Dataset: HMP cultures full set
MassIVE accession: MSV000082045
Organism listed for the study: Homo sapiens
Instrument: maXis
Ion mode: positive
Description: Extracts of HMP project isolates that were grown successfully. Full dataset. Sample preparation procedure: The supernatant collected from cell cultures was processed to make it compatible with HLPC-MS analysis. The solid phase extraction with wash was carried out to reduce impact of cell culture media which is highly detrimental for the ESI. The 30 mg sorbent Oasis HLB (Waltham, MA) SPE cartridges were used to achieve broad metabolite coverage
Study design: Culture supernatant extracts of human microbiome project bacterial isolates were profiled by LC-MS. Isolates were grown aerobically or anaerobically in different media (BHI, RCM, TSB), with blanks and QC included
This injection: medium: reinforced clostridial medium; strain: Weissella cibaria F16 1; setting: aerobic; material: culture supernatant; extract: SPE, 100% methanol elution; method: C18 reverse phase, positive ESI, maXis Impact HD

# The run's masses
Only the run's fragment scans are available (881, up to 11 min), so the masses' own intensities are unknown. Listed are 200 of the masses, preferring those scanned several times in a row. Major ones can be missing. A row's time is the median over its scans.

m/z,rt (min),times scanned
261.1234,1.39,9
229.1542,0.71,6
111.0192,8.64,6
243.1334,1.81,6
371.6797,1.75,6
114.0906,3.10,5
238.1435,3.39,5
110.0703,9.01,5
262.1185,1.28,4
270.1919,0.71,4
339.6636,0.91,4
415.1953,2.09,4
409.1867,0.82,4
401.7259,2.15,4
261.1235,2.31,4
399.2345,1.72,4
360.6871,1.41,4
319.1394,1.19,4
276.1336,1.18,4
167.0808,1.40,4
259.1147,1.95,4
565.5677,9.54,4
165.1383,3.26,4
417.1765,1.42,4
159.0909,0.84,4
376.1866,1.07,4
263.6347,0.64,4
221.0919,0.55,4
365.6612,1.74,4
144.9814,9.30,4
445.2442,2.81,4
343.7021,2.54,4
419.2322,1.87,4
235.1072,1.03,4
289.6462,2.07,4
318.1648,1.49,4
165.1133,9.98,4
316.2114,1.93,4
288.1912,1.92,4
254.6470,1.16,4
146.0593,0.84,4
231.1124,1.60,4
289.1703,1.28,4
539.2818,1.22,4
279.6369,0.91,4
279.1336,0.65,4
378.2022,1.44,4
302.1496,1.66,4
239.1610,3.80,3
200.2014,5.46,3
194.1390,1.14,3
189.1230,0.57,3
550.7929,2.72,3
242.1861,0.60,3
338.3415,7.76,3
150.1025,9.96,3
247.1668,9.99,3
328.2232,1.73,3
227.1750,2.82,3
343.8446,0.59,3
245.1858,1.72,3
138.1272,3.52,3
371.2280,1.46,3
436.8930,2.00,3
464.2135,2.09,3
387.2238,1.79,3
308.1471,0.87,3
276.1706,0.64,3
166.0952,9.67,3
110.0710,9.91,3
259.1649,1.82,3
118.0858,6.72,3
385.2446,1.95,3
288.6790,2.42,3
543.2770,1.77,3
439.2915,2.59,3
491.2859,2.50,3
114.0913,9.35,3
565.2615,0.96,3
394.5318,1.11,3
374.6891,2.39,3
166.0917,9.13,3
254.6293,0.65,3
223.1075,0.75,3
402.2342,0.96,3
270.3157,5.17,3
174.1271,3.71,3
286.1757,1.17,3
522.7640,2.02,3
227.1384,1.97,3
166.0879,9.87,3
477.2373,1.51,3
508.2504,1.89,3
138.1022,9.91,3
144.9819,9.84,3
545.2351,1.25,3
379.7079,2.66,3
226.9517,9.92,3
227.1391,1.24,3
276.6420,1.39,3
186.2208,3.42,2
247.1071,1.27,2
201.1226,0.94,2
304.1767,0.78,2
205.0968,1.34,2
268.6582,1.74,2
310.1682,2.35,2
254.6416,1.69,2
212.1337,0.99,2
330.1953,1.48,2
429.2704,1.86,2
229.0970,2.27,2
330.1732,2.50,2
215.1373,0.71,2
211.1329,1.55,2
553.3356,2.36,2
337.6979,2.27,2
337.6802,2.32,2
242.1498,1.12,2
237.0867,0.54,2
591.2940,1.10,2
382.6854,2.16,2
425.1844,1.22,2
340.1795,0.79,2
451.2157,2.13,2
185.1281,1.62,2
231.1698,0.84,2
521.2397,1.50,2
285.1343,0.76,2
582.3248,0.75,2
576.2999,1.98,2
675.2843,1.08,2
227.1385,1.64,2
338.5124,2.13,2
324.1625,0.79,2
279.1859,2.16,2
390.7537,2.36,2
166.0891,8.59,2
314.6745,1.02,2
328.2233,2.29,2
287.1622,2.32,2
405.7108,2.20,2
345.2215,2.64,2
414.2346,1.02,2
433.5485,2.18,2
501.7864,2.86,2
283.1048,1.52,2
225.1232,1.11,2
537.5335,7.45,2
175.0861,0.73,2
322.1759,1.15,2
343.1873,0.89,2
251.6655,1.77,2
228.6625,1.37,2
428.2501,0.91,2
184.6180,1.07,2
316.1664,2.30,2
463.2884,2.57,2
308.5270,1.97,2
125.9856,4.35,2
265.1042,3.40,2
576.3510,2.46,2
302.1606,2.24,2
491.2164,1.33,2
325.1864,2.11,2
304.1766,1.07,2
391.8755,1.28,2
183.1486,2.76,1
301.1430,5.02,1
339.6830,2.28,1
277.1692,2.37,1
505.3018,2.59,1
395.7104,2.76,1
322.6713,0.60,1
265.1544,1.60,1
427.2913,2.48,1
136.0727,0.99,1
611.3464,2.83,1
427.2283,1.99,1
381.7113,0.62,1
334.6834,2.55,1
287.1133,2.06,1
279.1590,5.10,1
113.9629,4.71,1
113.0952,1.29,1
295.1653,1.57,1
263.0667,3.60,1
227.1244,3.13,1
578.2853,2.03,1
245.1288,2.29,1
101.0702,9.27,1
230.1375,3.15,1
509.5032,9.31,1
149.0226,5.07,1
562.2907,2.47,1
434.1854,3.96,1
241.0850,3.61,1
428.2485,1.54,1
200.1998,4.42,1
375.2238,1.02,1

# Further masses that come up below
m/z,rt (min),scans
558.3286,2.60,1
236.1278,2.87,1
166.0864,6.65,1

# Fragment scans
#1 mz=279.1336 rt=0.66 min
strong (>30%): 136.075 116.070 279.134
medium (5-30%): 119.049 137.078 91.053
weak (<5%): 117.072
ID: [M+H]+, C14H18N2O4, O=C(O)C1CCCN1C(=O)C(N)Cc1ccc(O)cc1, tyrosyl-proline [level 2].
Fragment ions: 91.053 C7H7+ benzyl/tropylium; 116.070 C5H10NO2+; 119.049 C8H7O+; 136.075 C8H10NO+ tyrosine immonium; 279.134 precursor

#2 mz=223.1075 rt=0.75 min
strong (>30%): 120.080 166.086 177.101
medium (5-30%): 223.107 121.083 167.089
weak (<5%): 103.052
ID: Glycyl-L-phenylalanine, C11H14N2O3, [M+H]+, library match (level 2). SMILES NCC(=O)NC(Cc1ccccc1)C(=O)O No standard was run, so an isomer is possible.
Fragment ions: 166.086 C9H12NO2+ (loss of C2H3NO); 177.101 C10H13N2O+ (loss of CH2O2); 223.107 precursor

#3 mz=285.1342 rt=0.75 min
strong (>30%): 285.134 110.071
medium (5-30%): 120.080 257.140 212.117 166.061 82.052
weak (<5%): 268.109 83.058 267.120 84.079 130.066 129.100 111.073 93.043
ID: Likely CYCLO(-HIS-PHE), O=C1NC(Cc2cnc[nH]2)C(=O)NC1Cc1ccccc1 or a close isomer (C15H16N4O2, [M+H]+). Class: Carboxylic acids and derivatives.
Fragment ions: 84.079 C5H10N+; 110.071 C5H8N3+; 166.061 C7H8N3O2+; 212.117 C13H14N3+ (loss of C2H3NO2); 257.140 C14H17N4O+ (loss of CO); 285.134 precursor

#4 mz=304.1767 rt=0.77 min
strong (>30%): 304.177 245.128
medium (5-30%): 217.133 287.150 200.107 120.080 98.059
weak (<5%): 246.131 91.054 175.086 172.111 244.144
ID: Likely N=C(N)NCCCC1NC(=O)C(Cc2ccccc2)NC1=O or a close isomer (C15H21N5O2, [M+H]+).
Fragment ions: 91.054 C7H7+; 98.059 C5H8NO+; 172.111 C12H14N+; 175.086 C10H11N2O+; 200.107 C13H14NO+; 217.133 C13H17N2O+ (loss of C2H5N3O); 244.144 C14H18N3O+ (loss of CH4N2O); 245.128 C14H17N2O2+ (loss of CH5N3); 287.150 C15H19N4O2+ (loss of NH3); 304.177 precursor

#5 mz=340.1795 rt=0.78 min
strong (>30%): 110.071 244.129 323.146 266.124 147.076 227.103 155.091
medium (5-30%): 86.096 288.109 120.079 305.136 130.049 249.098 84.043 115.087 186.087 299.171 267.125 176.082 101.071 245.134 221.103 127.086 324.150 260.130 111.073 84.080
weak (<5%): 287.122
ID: [M+H]+ of C18H21N5O2; a weak lead is Alogliptin, Cn1c(=O)cc(N2CCCC(N)C2)n(Cc2ccccc2C#N)c1=O or something close to it. This scan alone may not settle the call.
Ranked candidates for C18H21N5O2 [M+H]+: Alogliptin, Cn1c(=O)cc(N2CCCC(N)C2)n(Cc2ccccc2C#N)c1=O 0.38; other 0.62
Fragment ions: 84.043 C4H6NO+; 84.080 C5H10N+; 86.096 C5H12N+; 101.071 C4H9N2O+; 110.071 C5H8N3+; 115.087 C5H11N2O+; 127.086 C6H11N2O+; 155.091 C6H11N4O+; 221.103 C10H13N4O2+; 227.103 C13H13N3O+•; 244.129 C13H16N4O+•; 249.098 C14H11N5+•; 305.136 C18H17N4O+ (loss of H2O + NH3); 323.146 C18H19N4O2+ (loss of NH3)

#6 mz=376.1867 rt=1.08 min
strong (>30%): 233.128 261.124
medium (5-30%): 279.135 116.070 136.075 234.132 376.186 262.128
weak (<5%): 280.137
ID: Likely Pro-Tyr-Pro, O=C(NC(Cc1ccc(O)cc1)C(=O)N1CCCC1C(=O)O)C1CCCN1 or a close isomer (C19H25N3O5, [M+H]+).
Fragment ions: 116.070 C5H10NO2+; 136.075 C8H10NO+; 233.128 C13H17N2O2+; 279.135 C17H17N3O+•; 376.186 precursor

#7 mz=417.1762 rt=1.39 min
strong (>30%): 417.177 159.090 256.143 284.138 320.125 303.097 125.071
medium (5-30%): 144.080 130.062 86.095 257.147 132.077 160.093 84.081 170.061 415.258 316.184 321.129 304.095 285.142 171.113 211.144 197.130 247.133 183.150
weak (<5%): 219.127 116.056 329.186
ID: Likely O=C(O)CC(NC(=O)C(Cc1c[nH]c2ccccc12)NC(=O)C1CCCN1)C(=O)O or a close isomer (C20H24N4O6, [M+H]+).
Fragment ions: 84.081 C5H10N+; 86.095 C5H12N+; 125.071 C6H9N2O+; 144.080 C10H10N+; 159.090 C10H11N2+; 171.113 C8H15N2O2+; 197.130 C15H17+; 211.144 C11H19N2O2+; 256.143 C15H18N3O+; 284.138 C16H18N3O2+; 303.097 C15H15N2O5+; 304.095 C19H14NO3+; 329.186 C19H25N2O3+ (loss of CN2O3); 417.177 precursor

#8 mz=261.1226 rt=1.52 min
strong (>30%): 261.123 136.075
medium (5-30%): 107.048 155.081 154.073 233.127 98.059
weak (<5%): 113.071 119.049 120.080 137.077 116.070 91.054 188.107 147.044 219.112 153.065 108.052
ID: C14H16N2O3, [M+H]+: cyclo(tyrosyl-prolyl) or an isomer (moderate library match). O=C1C(Cc2ccc(O)cc2)N=C(O)C2CCCN12. Belongs to Organic acids and derivatives / Carboxylic acids and derivatives.
Fragment ions: 91.054 C7H7+; 98.059 C5H8NO+; 107.048 C7H7O+; 113.071 C5H9N2O+; 119.049 C8H7O+; 136.075 C8H10NO+; 147.044 C9H7O2+; 153.065 C7H9N2O2+; 154.073 C7H10N2O2+•; 155.081 C7H11N2O2+; 188.107 C12H14NO+ (loss of C2H3NO2); 233.127 C13H17N2O2+ (loss of CO); 261.123 precursor

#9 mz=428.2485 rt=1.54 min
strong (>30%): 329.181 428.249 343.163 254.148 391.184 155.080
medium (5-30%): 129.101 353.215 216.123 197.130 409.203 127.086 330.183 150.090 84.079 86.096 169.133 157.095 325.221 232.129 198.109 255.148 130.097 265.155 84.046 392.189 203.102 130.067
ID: Likely CC(C)C(N)C(=O)N1CCCC1C(=O)NCC(=O)NC(C(=O)NCC(=O)O)C(C)C or a close isomer (C19H33N5O6, [M+H]+). Class: Polypeptides.
Fragment ions: 86.096 C5H12N+; 127.086 C6H11N2O+; 130.097 C5H12N3O+; 150.090 C9H12NO+; 155.080 C7H11N2O2+; 157.095 C7H13N2O2+; 169.133 C9H17N2O+; 197.130 C15H17+; 203.102 C8H15N2O4+; 254.148 C12H20N3O3+; 255.148 C16H19N2O+; 325.221 C16H29N4O3+; 353.215 C17H29N4O4+ (loss of C2H5NO2); 428.249 precursor

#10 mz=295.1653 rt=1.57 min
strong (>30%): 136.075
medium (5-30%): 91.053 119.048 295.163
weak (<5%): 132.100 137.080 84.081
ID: Putatively H-Tyr-Leu-OH (C15H22N2O4, [M+H]+): CC(C)CC(NC(=O)C(N)Cc1ccc(O)cc1)C(=O)O Could also be H-Tyr-Ile-OH (CCC(C)C(NC(=O)C(N)Cc1ccc(O)cc1)C(=O)O).
Fragment ions: 91.053 C7H7+; 119.048 C8H7O+; 132.100 C6H14NO2+; 136.075 C8H10NO+; 295.163 precursor

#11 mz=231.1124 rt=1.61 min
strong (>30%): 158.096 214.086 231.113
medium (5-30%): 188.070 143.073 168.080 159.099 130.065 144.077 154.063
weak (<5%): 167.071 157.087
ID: C13H14N2O2, seen as [M+H]+. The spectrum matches Tetrahydroharman-3-carboxylic acid, CC1NC(C(=O)O)Cc2c1[nH]c1ccccc21 (MSI level 2). Isomers are not excluded.
Fragment ions: 130.065 C9H8N+ indolylmethyl (quinolinium); 143.073 C10H9N+•; 154.063 C11H8N+ (loss of C2H7NO2); 158.096 C11H12N+ (loss of C2H3NO2); 168.080 C12H10N+ (loss of CH5NO2); 188.070 C11H10NO2+ (loss of C2H5N); 214.086 C13H12NO2+ (loss of NH3); 231.113 precursor

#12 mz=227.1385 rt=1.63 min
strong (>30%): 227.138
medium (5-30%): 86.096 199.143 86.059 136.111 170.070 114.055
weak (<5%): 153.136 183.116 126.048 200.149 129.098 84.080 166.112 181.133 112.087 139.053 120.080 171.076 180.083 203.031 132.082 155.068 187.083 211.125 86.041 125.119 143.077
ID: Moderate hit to cyclo(L-Leu-L-4-Hyp), CC(C)CC1NC(=O)C2CC(O)CN2C1=O; C11H18N2O3 as [M+H]+. The formula is firmer than the structure.
Fragment ions: 86.059 C4H8NO+; 86.096 C5H12N+; 114.055 C5H8NO2+; 136.111 C9H14N+ (loss of C2H5NO3); 181.133 C10H17N2O+ (loss of CH2O2); 199.143 C10H19N2O2+ (loss of CO); 227.138 precursor

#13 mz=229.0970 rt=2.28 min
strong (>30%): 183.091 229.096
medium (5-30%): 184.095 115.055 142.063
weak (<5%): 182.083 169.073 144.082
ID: Tentatively CC1=NC(C(=O)O)Cc2c1[nH]c1ccccc21 (C13H12N2O2, [M+H]+). This scan alone may not settle the call.
Ranked candidates for C13H12N2O2 [M+H]+: CC1=NC(C(=O)O)Cc2c1[nH]c1ccccc21 0.67; other 0.33
Fragment ions: 183.091 C12H11N2+ (loss of CH2O2); 229.096 precursor

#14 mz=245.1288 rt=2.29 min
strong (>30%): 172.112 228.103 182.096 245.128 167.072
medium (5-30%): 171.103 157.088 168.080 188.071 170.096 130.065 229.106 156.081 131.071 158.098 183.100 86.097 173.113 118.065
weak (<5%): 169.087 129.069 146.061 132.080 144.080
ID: [M+H]+ of C14H16N2O2; a weak lead is CC1(C)NC(C(=O)O)Cc2c1[nH]c1ccccc21 or something close to it.
Ranked candidates for C14H16N2O2 [M+H]+: CC1(C)NC(C(=O)O)Cc2c1[nH]c1ccccc21 0.36; CCC1NC(C(=O)O)Cc2c1[nH]c1ccccc21 0.18; other 0.46
Fragment ions: 86.097 C5H12N+; 118.065 C8H8N+; 129.069 C10H9+; 130.065 C9H8N+; 132.080 C9H10N+; 144.080 C10H10N+; 156.081 C11H10N+ (loss of C3H7NO2); 157.088 C11H11N+•; 167.072 C12H9N+•; 168.080 C12H10N+ (loss of C2H7NO2); 170.096 C12H12N+ (loss of C2H5NO2); 171.103 C12H13N+•; 172.112 C12H14N+ (loss of C2H3NO2); 182.096 C13H12N+ (loss of CH5NO2); 188.071 C11H10NO2+ (loss of C3H7N); 245.128 precursor

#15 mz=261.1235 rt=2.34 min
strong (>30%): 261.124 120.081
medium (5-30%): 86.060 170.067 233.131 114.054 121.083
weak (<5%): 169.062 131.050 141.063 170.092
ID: Tentative: cyclo(Phe-4-Hyp) (C14H16N2O3, [M+H]+), O=C1NC(Cc2ccccc2)C(=O)N2CC(O)CC12, or a close isomer.
Fragment ions: 114.054 C5H8NO2+; 170.067 C7H10N2O3+•; 261.124 precursor

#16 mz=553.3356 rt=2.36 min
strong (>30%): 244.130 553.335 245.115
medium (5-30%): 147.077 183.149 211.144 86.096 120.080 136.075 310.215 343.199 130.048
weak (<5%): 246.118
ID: [M+H]+ of C26H44N6O7; a weak lead is CC(C)CC(N)C(=O)N1CCCC1C(=O)NC(C(=O)N1CCCC1C(=O)NC(CCC(N)=O)C(=O)O)C(C)C or something close to it.
Fragment ions: 86.096 C5H12N+; 130.048 C5H8NO3+; 136.075 C8H10NO+; 183.149 C10H19N2O+; 211.144 C11H19N2O2+; 310.215 C21H28NO+; 343.199 C20H27N2O3+; 553.335 precursor

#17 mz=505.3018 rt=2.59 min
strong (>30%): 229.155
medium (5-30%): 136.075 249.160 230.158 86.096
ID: [M+H]+ of C26H40N4O6; a weak lead is CCC(C)C(NC(=O)C1CCCN1C(=O)C(NC(=O)C(N)Cc1ccc(O)cc1)C(C)CC)C(=O)O or something close to it. Class: Polypeptides.
Ranked candidates for C26H40N4O6 [M+H]+: CCC(C)C(NC(=O)C1CCCN1C(=O)C(NC(=O)C(N)Cc1ccc(O)cc1)C(C)CC)C(=O)O 0.38; CCC(C)C(NC(=O)C1CCCN1C(=O)C(CC(C)C)NC(=O)C(N)Cc1ccc(O)cc1)C(=O)O (in silico) 0.03; CCC(C)C(NC(=O)C(N)Cc1ccc(O)cc1)C(=O)N1CCCC1C(=O)NC(CC(C)C)C(=O)O (in silico) 0.03; other 0.56
Fragment ions: 86.096 C5H12N+; 136.075 C8H10NO+; 229.155 C11H21N2O3+; 249.160 C14H21N2O2+

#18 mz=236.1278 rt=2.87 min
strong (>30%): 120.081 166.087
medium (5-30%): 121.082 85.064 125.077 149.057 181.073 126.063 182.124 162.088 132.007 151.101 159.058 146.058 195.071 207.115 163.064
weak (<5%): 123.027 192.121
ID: [M+H]+ of C13H17NO3; a weak lead is Phe-C4:0, CCCC(=O)NC(Cc1ccccc1)C(=O)O or something close to it. Class: Carboxylic acids and derivatives.
Ranked candidates for C13H17NO3 [M+H]+: Phe-C4:0, CCCC(=O)NC(Cc1ccccc1)C(=O)O 0.27; 2-(2-methylpropanoylamino)-3-phenylpropanoic acid, CC(C)C(=O)NC(Cc1ccccc1)C(=O)O 0.05; other 0.68
Fragment ions: 85.064 C5H9O+; 146.058 C9H8NO+ (loss of C4H10O2)

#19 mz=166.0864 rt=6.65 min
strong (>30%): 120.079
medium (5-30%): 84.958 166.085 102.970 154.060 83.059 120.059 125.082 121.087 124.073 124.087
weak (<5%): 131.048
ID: Tentatively Phenylalanine, NC(Cc1ccccc1)C(=O)O (C9H11NO2, [M+H]+).
Ranked candidates for C9H11NO2 [M+H]+: Phenylalanine, NC(Cc1ccccc1)C(=O)O 0.52; other 0.48
Fragment ions: 131.048 C9H7O+ (loss of H2O + NH3); 166.085 precursor

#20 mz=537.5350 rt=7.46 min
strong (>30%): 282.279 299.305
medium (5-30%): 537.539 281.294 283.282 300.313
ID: [M+H]+ of C34H68N2O2; a weak lead is N-[2-(hexadecanoylamino)ethyl]hexadecanamide, CCCCCCCCCCCCCCCC(=O)NCCNC(=O)CCCCCCCCCCCCCCC or something close to it.
Fragment ions: 281.294 C18H37N2+; 282.279 C18H36NO+; 299.305 C18H39N2O+

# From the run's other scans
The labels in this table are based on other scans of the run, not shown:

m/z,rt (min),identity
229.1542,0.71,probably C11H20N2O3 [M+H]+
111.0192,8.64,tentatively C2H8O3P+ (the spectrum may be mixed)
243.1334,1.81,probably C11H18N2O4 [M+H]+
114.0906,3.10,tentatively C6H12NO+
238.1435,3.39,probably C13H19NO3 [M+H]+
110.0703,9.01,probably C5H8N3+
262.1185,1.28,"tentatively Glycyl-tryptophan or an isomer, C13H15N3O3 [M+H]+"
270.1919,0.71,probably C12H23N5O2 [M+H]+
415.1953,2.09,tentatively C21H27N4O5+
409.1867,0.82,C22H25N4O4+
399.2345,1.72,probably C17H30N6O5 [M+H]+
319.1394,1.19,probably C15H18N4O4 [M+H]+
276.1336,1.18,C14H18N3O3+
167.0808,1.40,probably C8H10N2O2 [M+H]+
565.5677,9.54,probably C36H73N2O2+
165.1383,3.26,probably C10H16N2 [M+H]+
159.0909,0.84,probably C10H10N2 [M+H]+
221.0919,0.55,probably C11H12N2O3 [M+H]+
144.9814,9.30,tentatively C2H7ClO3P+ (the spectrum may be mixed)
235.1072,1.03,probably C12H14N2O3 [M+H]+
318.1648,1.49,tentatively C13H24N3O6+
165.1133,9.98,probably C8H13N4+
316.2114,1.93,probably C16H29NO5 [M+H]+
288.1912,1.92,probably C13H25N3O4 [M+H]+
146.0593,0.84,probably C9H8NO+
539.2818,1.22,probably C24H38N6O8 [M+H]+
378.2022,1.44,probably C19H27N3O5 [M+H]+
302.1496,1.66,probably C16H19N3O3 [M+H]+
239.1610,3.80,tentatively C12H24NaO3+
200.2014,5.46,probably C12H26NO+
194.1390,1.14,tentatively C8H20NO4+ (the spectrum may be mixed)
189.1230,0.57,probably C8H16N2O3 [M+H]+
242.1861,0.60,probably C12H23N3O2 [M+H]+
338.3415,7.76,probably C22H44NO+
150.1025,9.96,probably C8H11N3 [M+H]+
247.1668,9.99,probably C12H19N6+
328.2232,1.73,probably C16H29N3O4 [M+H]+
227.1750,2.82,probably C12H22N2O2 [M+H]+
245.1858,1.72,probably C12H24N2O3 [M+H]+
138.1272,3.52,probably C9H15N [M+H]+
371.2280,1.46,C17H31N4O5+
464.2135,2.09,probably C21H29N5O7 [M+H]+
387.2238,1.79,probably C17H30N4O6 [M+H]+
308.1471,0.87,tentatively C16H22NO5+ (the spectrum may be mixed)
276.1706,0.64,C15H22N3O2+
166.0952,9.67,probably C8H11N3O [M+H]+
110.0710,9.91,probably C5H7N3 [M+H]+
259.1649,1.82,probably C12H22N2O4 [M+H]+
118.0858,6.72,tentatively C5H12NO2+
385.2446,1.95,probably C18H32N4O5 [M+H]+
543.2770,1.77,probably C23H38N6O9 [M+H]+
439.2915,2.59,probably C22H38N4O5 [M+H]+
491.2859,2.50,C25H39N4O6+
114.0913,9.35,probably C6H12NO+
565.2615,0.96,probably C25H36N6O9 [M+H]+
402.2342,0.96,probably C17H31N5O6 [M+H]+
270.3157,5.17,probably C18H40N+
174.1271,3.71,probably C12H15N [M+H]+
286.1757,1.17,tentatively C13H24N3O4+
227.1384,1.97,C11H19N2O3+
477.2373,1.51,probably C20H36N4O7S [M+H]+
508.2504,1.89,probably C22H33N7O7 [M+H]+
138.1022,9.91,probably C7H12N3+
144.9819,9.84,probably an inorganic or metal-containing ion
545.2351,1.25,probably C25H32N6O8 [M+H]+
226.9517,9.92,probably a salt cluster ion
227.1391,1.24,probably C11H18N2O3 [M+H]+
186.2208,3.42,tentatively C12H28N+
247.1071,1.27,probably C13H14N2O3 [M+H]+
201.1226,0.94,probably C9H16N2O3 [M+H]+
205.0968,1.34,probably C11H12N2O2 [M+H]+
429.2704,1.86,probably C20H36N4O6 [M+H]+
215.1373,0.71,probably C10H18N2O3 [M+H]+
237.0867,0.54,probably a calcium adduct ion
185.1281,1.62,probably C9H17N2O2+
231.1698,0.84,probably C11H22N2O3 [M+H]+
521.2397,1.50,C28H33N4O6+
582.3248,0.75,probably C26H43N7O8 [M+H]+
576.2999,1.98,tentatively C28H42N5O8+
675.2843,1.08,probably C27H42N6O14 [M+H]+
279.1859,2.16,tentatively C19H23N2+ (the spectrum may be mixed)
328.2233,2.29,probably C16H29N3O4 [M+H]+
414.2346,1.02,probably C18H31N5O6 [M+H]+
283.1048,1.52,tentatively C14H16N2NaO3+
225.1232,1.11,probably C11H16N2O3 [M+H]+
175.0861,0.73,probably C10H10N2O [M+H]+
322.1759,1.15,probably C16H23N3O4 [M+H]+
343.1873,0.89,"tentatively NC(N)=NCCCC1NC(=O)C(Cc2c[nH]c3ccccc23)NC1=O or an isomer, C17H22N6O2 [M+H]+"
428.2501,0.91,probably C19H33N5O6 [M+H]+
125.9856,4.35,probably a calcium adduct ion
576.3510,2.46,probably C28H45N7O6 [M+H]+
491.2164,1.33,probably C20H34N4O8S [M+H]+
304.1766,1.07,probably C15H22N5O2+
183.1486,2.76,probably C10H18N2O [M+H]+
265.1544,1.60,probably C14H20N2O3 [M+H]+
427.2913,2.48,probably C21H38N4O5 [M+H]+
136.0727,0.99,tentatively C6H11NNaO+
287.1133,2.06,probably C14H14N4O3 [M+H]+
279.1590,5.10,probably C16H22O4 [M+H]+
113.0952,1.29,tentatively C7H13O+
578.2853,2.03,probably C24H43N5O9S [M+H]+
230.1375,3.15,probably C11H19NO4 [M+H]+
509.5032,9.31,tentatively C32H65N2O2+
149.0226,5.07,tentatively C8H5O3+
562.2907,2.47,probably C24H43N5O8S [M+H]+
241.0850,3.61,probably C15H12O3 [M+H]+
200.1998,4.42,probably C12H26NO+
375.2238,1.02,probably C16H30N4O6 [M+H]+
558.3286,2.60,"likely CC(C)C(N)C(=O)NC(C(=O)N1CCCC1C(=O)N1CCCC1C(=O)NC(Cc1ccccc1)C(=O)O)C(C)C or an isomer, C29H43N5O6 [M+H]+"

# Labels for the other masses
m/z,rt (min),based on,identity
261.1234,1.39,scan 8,"tentatively cyclo(tyrosyl-prolyl) or an isomer, C14H16N2O3 [M+H]+"
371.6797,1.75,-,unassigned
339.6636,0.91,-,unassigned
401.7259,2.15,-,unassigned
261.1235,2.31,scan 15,"tentatively cyclo(Phe-4-Hyp) or an isomer, C14H16N2O3 [M+H]+"
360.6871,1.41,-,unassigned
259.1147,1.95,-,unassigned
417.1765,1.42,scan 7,"likely O=C(O)CC(NC(=O)C(Cc1c[nH]c2ccccc12)NC(=O)C1CCCN1)C(=O)O or an isomer, C20H24N4O6 [M+H]+"
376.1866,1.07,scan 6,"likely Pro-Tyr-Pro or an isomer, C19H25N3O5 [M+H]+"
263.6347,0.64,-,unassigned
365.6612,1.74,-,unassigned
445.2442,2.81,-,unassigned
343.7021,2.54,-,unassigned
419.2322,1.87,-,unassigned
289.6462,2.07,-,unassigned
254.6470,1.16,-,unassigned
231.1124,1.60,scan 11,"putatively Tetrahydroharman-3-carboxylic acid, C13H14N2O2 [M+H]+"
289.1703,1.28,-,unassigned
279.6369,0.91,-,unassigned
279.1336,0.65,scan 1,"putatively tyrosyl-proline, C14H18N2O4 [M+H]+"
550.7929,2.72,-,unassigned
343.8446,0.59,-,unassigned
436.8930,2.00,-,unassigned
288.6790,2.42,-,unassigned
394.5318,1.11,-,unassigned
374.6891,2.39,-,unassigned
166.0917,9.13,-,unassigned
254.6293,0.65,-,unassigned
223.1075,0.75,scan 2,"putatively Glycyl-L-phenylalanine, C11H14N2O3 [M+H]+"
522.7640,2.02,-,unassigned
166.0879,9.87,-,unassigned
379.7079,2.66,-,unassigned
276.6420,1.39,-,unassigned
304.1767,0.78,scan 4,"likely N=C(N)NCCCC1NC(=O)C(Cc2ccccc2)NC1=O or an isomer, C15H21N5O2 [M+H]+"
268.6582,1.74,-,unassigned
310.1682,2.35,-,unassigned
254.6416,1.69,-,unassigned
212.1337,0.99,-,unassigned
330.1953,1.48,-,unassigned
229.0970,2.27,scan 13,"tentatively CC1=NC(C(=O)O)Cc2c1[nH]c1ccccc21, C13H12N2O2 [M+H]+"
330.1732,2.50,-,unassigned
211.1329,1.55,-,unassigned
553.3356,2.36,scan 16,"tentatively CC(C)CC(N)C(=O)N1CCCC1C(=O)NC(C(=O)N1CCCC1C(=O)NC(CCC(N)=O)C(=O)O)C(C)C or an isomer, C26H44N6O7 [M+H]+"
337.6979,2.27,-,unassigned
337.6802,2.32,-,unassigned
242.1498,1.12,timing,probably [M+NH4]+ of the molecule that gives 225.1232 (C11H16N2O3)
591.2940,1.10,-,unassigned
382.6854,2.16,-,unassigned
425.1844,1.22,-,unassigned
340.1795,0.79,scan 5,"tentatively Alogliptin or an isomer, C18H21N5O2 [M+H]+"
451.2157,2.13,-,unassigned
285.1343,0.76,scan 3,"likely CYCLO(-HIS-PHE) or an isomer, C15H16N4O2 [M+H]+"
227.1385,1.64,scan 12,"tentatively cyclo(L-Leu-L-4-Hyp) or an isomer, C11H18N2O3 [M+H]+"
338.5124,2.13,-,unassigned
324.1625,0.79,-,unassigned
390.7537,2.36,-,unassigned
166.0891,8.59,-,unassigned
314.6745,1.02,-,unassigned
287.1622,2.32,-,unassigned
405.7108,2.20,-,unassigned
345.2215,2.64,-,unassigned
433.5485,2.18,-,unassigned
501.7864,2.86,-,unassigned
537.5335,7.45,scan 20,"tentatively N-[2-(hexadecanoylamino)ethyl]hexadecanamide or an isomer, C34H68N2O2 [M+H]+, usually a lab contaminant"
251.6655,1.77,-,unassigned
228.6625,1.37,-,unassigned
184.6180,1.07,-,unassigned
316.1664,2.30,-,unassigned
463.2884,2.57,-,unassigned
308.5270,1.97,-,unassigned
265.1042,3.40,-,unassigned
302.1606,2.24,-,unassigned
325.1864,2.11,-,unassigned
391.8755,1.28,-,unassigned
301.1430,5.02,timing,probably [M+Na]+ of the molecule that gives 279.1590 (C16H22O4)
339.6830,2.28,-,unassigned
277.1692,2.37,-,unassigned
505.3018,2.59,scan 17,"tentatively CCC(C)C(NC(=O)C1CCCN1C(=O)C(NC(=O)C(N)Cc1ccc(O)cc1)C(C)CC)C(=O)O or an isomer, C26H40N4O6 [M+H]+"
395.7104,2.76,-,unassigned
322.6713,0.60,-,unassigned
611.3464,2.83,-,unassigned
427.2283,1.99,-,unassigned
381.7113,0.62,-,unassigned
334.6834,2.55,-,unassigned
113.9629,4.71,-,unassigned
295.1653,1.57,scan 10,"putatively H-Tyr-Leu-OH or an isomer, C15H22N2O4 [M+H]+"
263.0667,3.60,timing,probably [M+Na]+ of the molecule that gives 241.0850 (C15H12O3)
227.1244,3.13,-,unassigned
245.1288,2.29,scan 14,"tentatively CC1(C)NC(C(=O)O)Cc2c1[nH]c1ccccc21 or an isomer, C14H16N2O2 [M+H]+"
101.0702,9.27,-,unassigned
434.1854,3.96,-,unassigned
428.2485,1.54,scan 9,"likely CC(C)C(N)C(=O)N1CCCC1C(=O)NCC(=O)NC(C(=O)NCC(=O)O)C(C)C or an isomer, C19H33N5O6 [M+H]+"
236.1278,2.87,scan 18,"tentatively Phe-C4:0 or an isomer, C13H17NO3 [M+H]+"
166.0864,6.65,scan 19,"tentatively Phenylalanine, C9H11NO2 [M+H]+"

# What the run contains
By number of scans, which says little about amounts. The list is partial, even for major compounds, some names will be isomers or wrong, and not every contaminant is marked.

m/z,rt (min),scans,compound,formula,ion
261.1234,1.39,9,tentatively cyclo(tyrosyl-prolyl) or an isomer,C14H16N2O3,[M+H]+
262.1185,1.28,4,tentatively Glycyl-tryptophan or an isomer,C13H15N3O3,[M+H]+
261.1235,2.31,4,tentatively cyclo(Phe-4-Hyp) or an isomer,C14H16N2O3,[M+H]+
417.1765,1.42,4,likely O=C(O)CC(NC(=O)C(Cc1c[nH]c2ccccc12)NC(=O)C1CCCN1)C(=O)O or an isomer,C20H24N4O6,[M+H]+
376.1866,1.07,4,likely Pro-Tyr-Pro or an isomer,C19H25N3O5,[M+H]+
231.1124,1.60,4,putatively Tetrahydroharman-3-carboxylic acid,C13H14N2O2,[M+H]+
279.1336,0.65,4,putatively tyrosyl-proline,C14H18N2O4,[M+H]+
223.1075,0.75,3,putatively Glycyl-L-phenylalanine,C11H14N2O3,[M+H]+
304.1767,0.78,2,likely N=C(N)NCCCC1NC(=O)C(Cc2ccccc2)NC1=O or an isomer,C15H21N5O2,[M+H]+
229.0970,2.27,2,tentatively CC1=NC(C(=O)O)Cc2c1[nH]c1ccccc21,C13H12N2O2,[M+H]+
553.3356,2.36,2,tentatively CC(C)CC(N)C(=O)N1CCCC1C(=O)NC(C(=O)N1CCCC1C(=O)NC(CCC(N)=O)C(=O)O)C(C)C or an isomer,C26H44N6O7,[M+H]+
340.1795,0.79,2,tentatively Alogliptin or an isomer,C18H21N5O2,[M+H]+
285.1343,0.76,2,likely CYCLO(-HIS-PHE) or an isomer,C15H16N4O2,[M+H]+
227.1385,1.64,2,tentatively cyclo(L-Leu-L-4-Hyp) or an isomer,C11H18N2O3,[M+H]+
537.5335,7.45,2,"tentatively N-[2-(hexadecanoylamino)ethyl]hexadecanamide or an isomer, usually a lab contaminant",C34H68N2O2,[M+H]+
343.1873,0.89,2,tentatively NC(N)=NCCCC1NC(=O)C(Cc2c[nH]c3ccccc23)NC1=O or an isomer,C17H22N6O2,[M+H]+
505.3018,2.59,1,tentatively CCC(C)C(NC(=O)C1CCCN1C(=O)C(NC(=O)C(N)Cc1ccc(O)cc1)C(C)CC)C(=O)O or an isomer,C26H40N4O6,[M+H]+
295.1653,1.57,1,putatively H-Tyr-Leu-OH or an isomer,C15H22N2O4,[M+H]+
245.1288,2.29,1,tentatively CC1(C)NC(C(=O)O)Cc2c1[nH]c1ccccc21 or an isomer,C14H16N2O2,[M+H]+
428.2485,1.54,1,likely CC(C)C(N)C(=O)N1CCCC1C(=O)NCC(=O)NC(C(=O)NCC(=O)O)C(C)C or an isomer,C19H33N5O6,[M+H]+
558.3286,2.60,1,likely CC(C)C(N)C(=O)NC(C(=O)N1CCCC1C(=O)N1CCCC1C(=O)NC(Cc1ccccc1)C(=O)O)C(C)C or an isomer,C29H43N5O6,[M+H]+
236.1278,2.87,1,tentatively Phe-C4:0 or an isomer,C13H17NO3,[M+H]+
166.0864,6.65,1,tentatively Phenylalanine,C9H11NO2,[M+H]+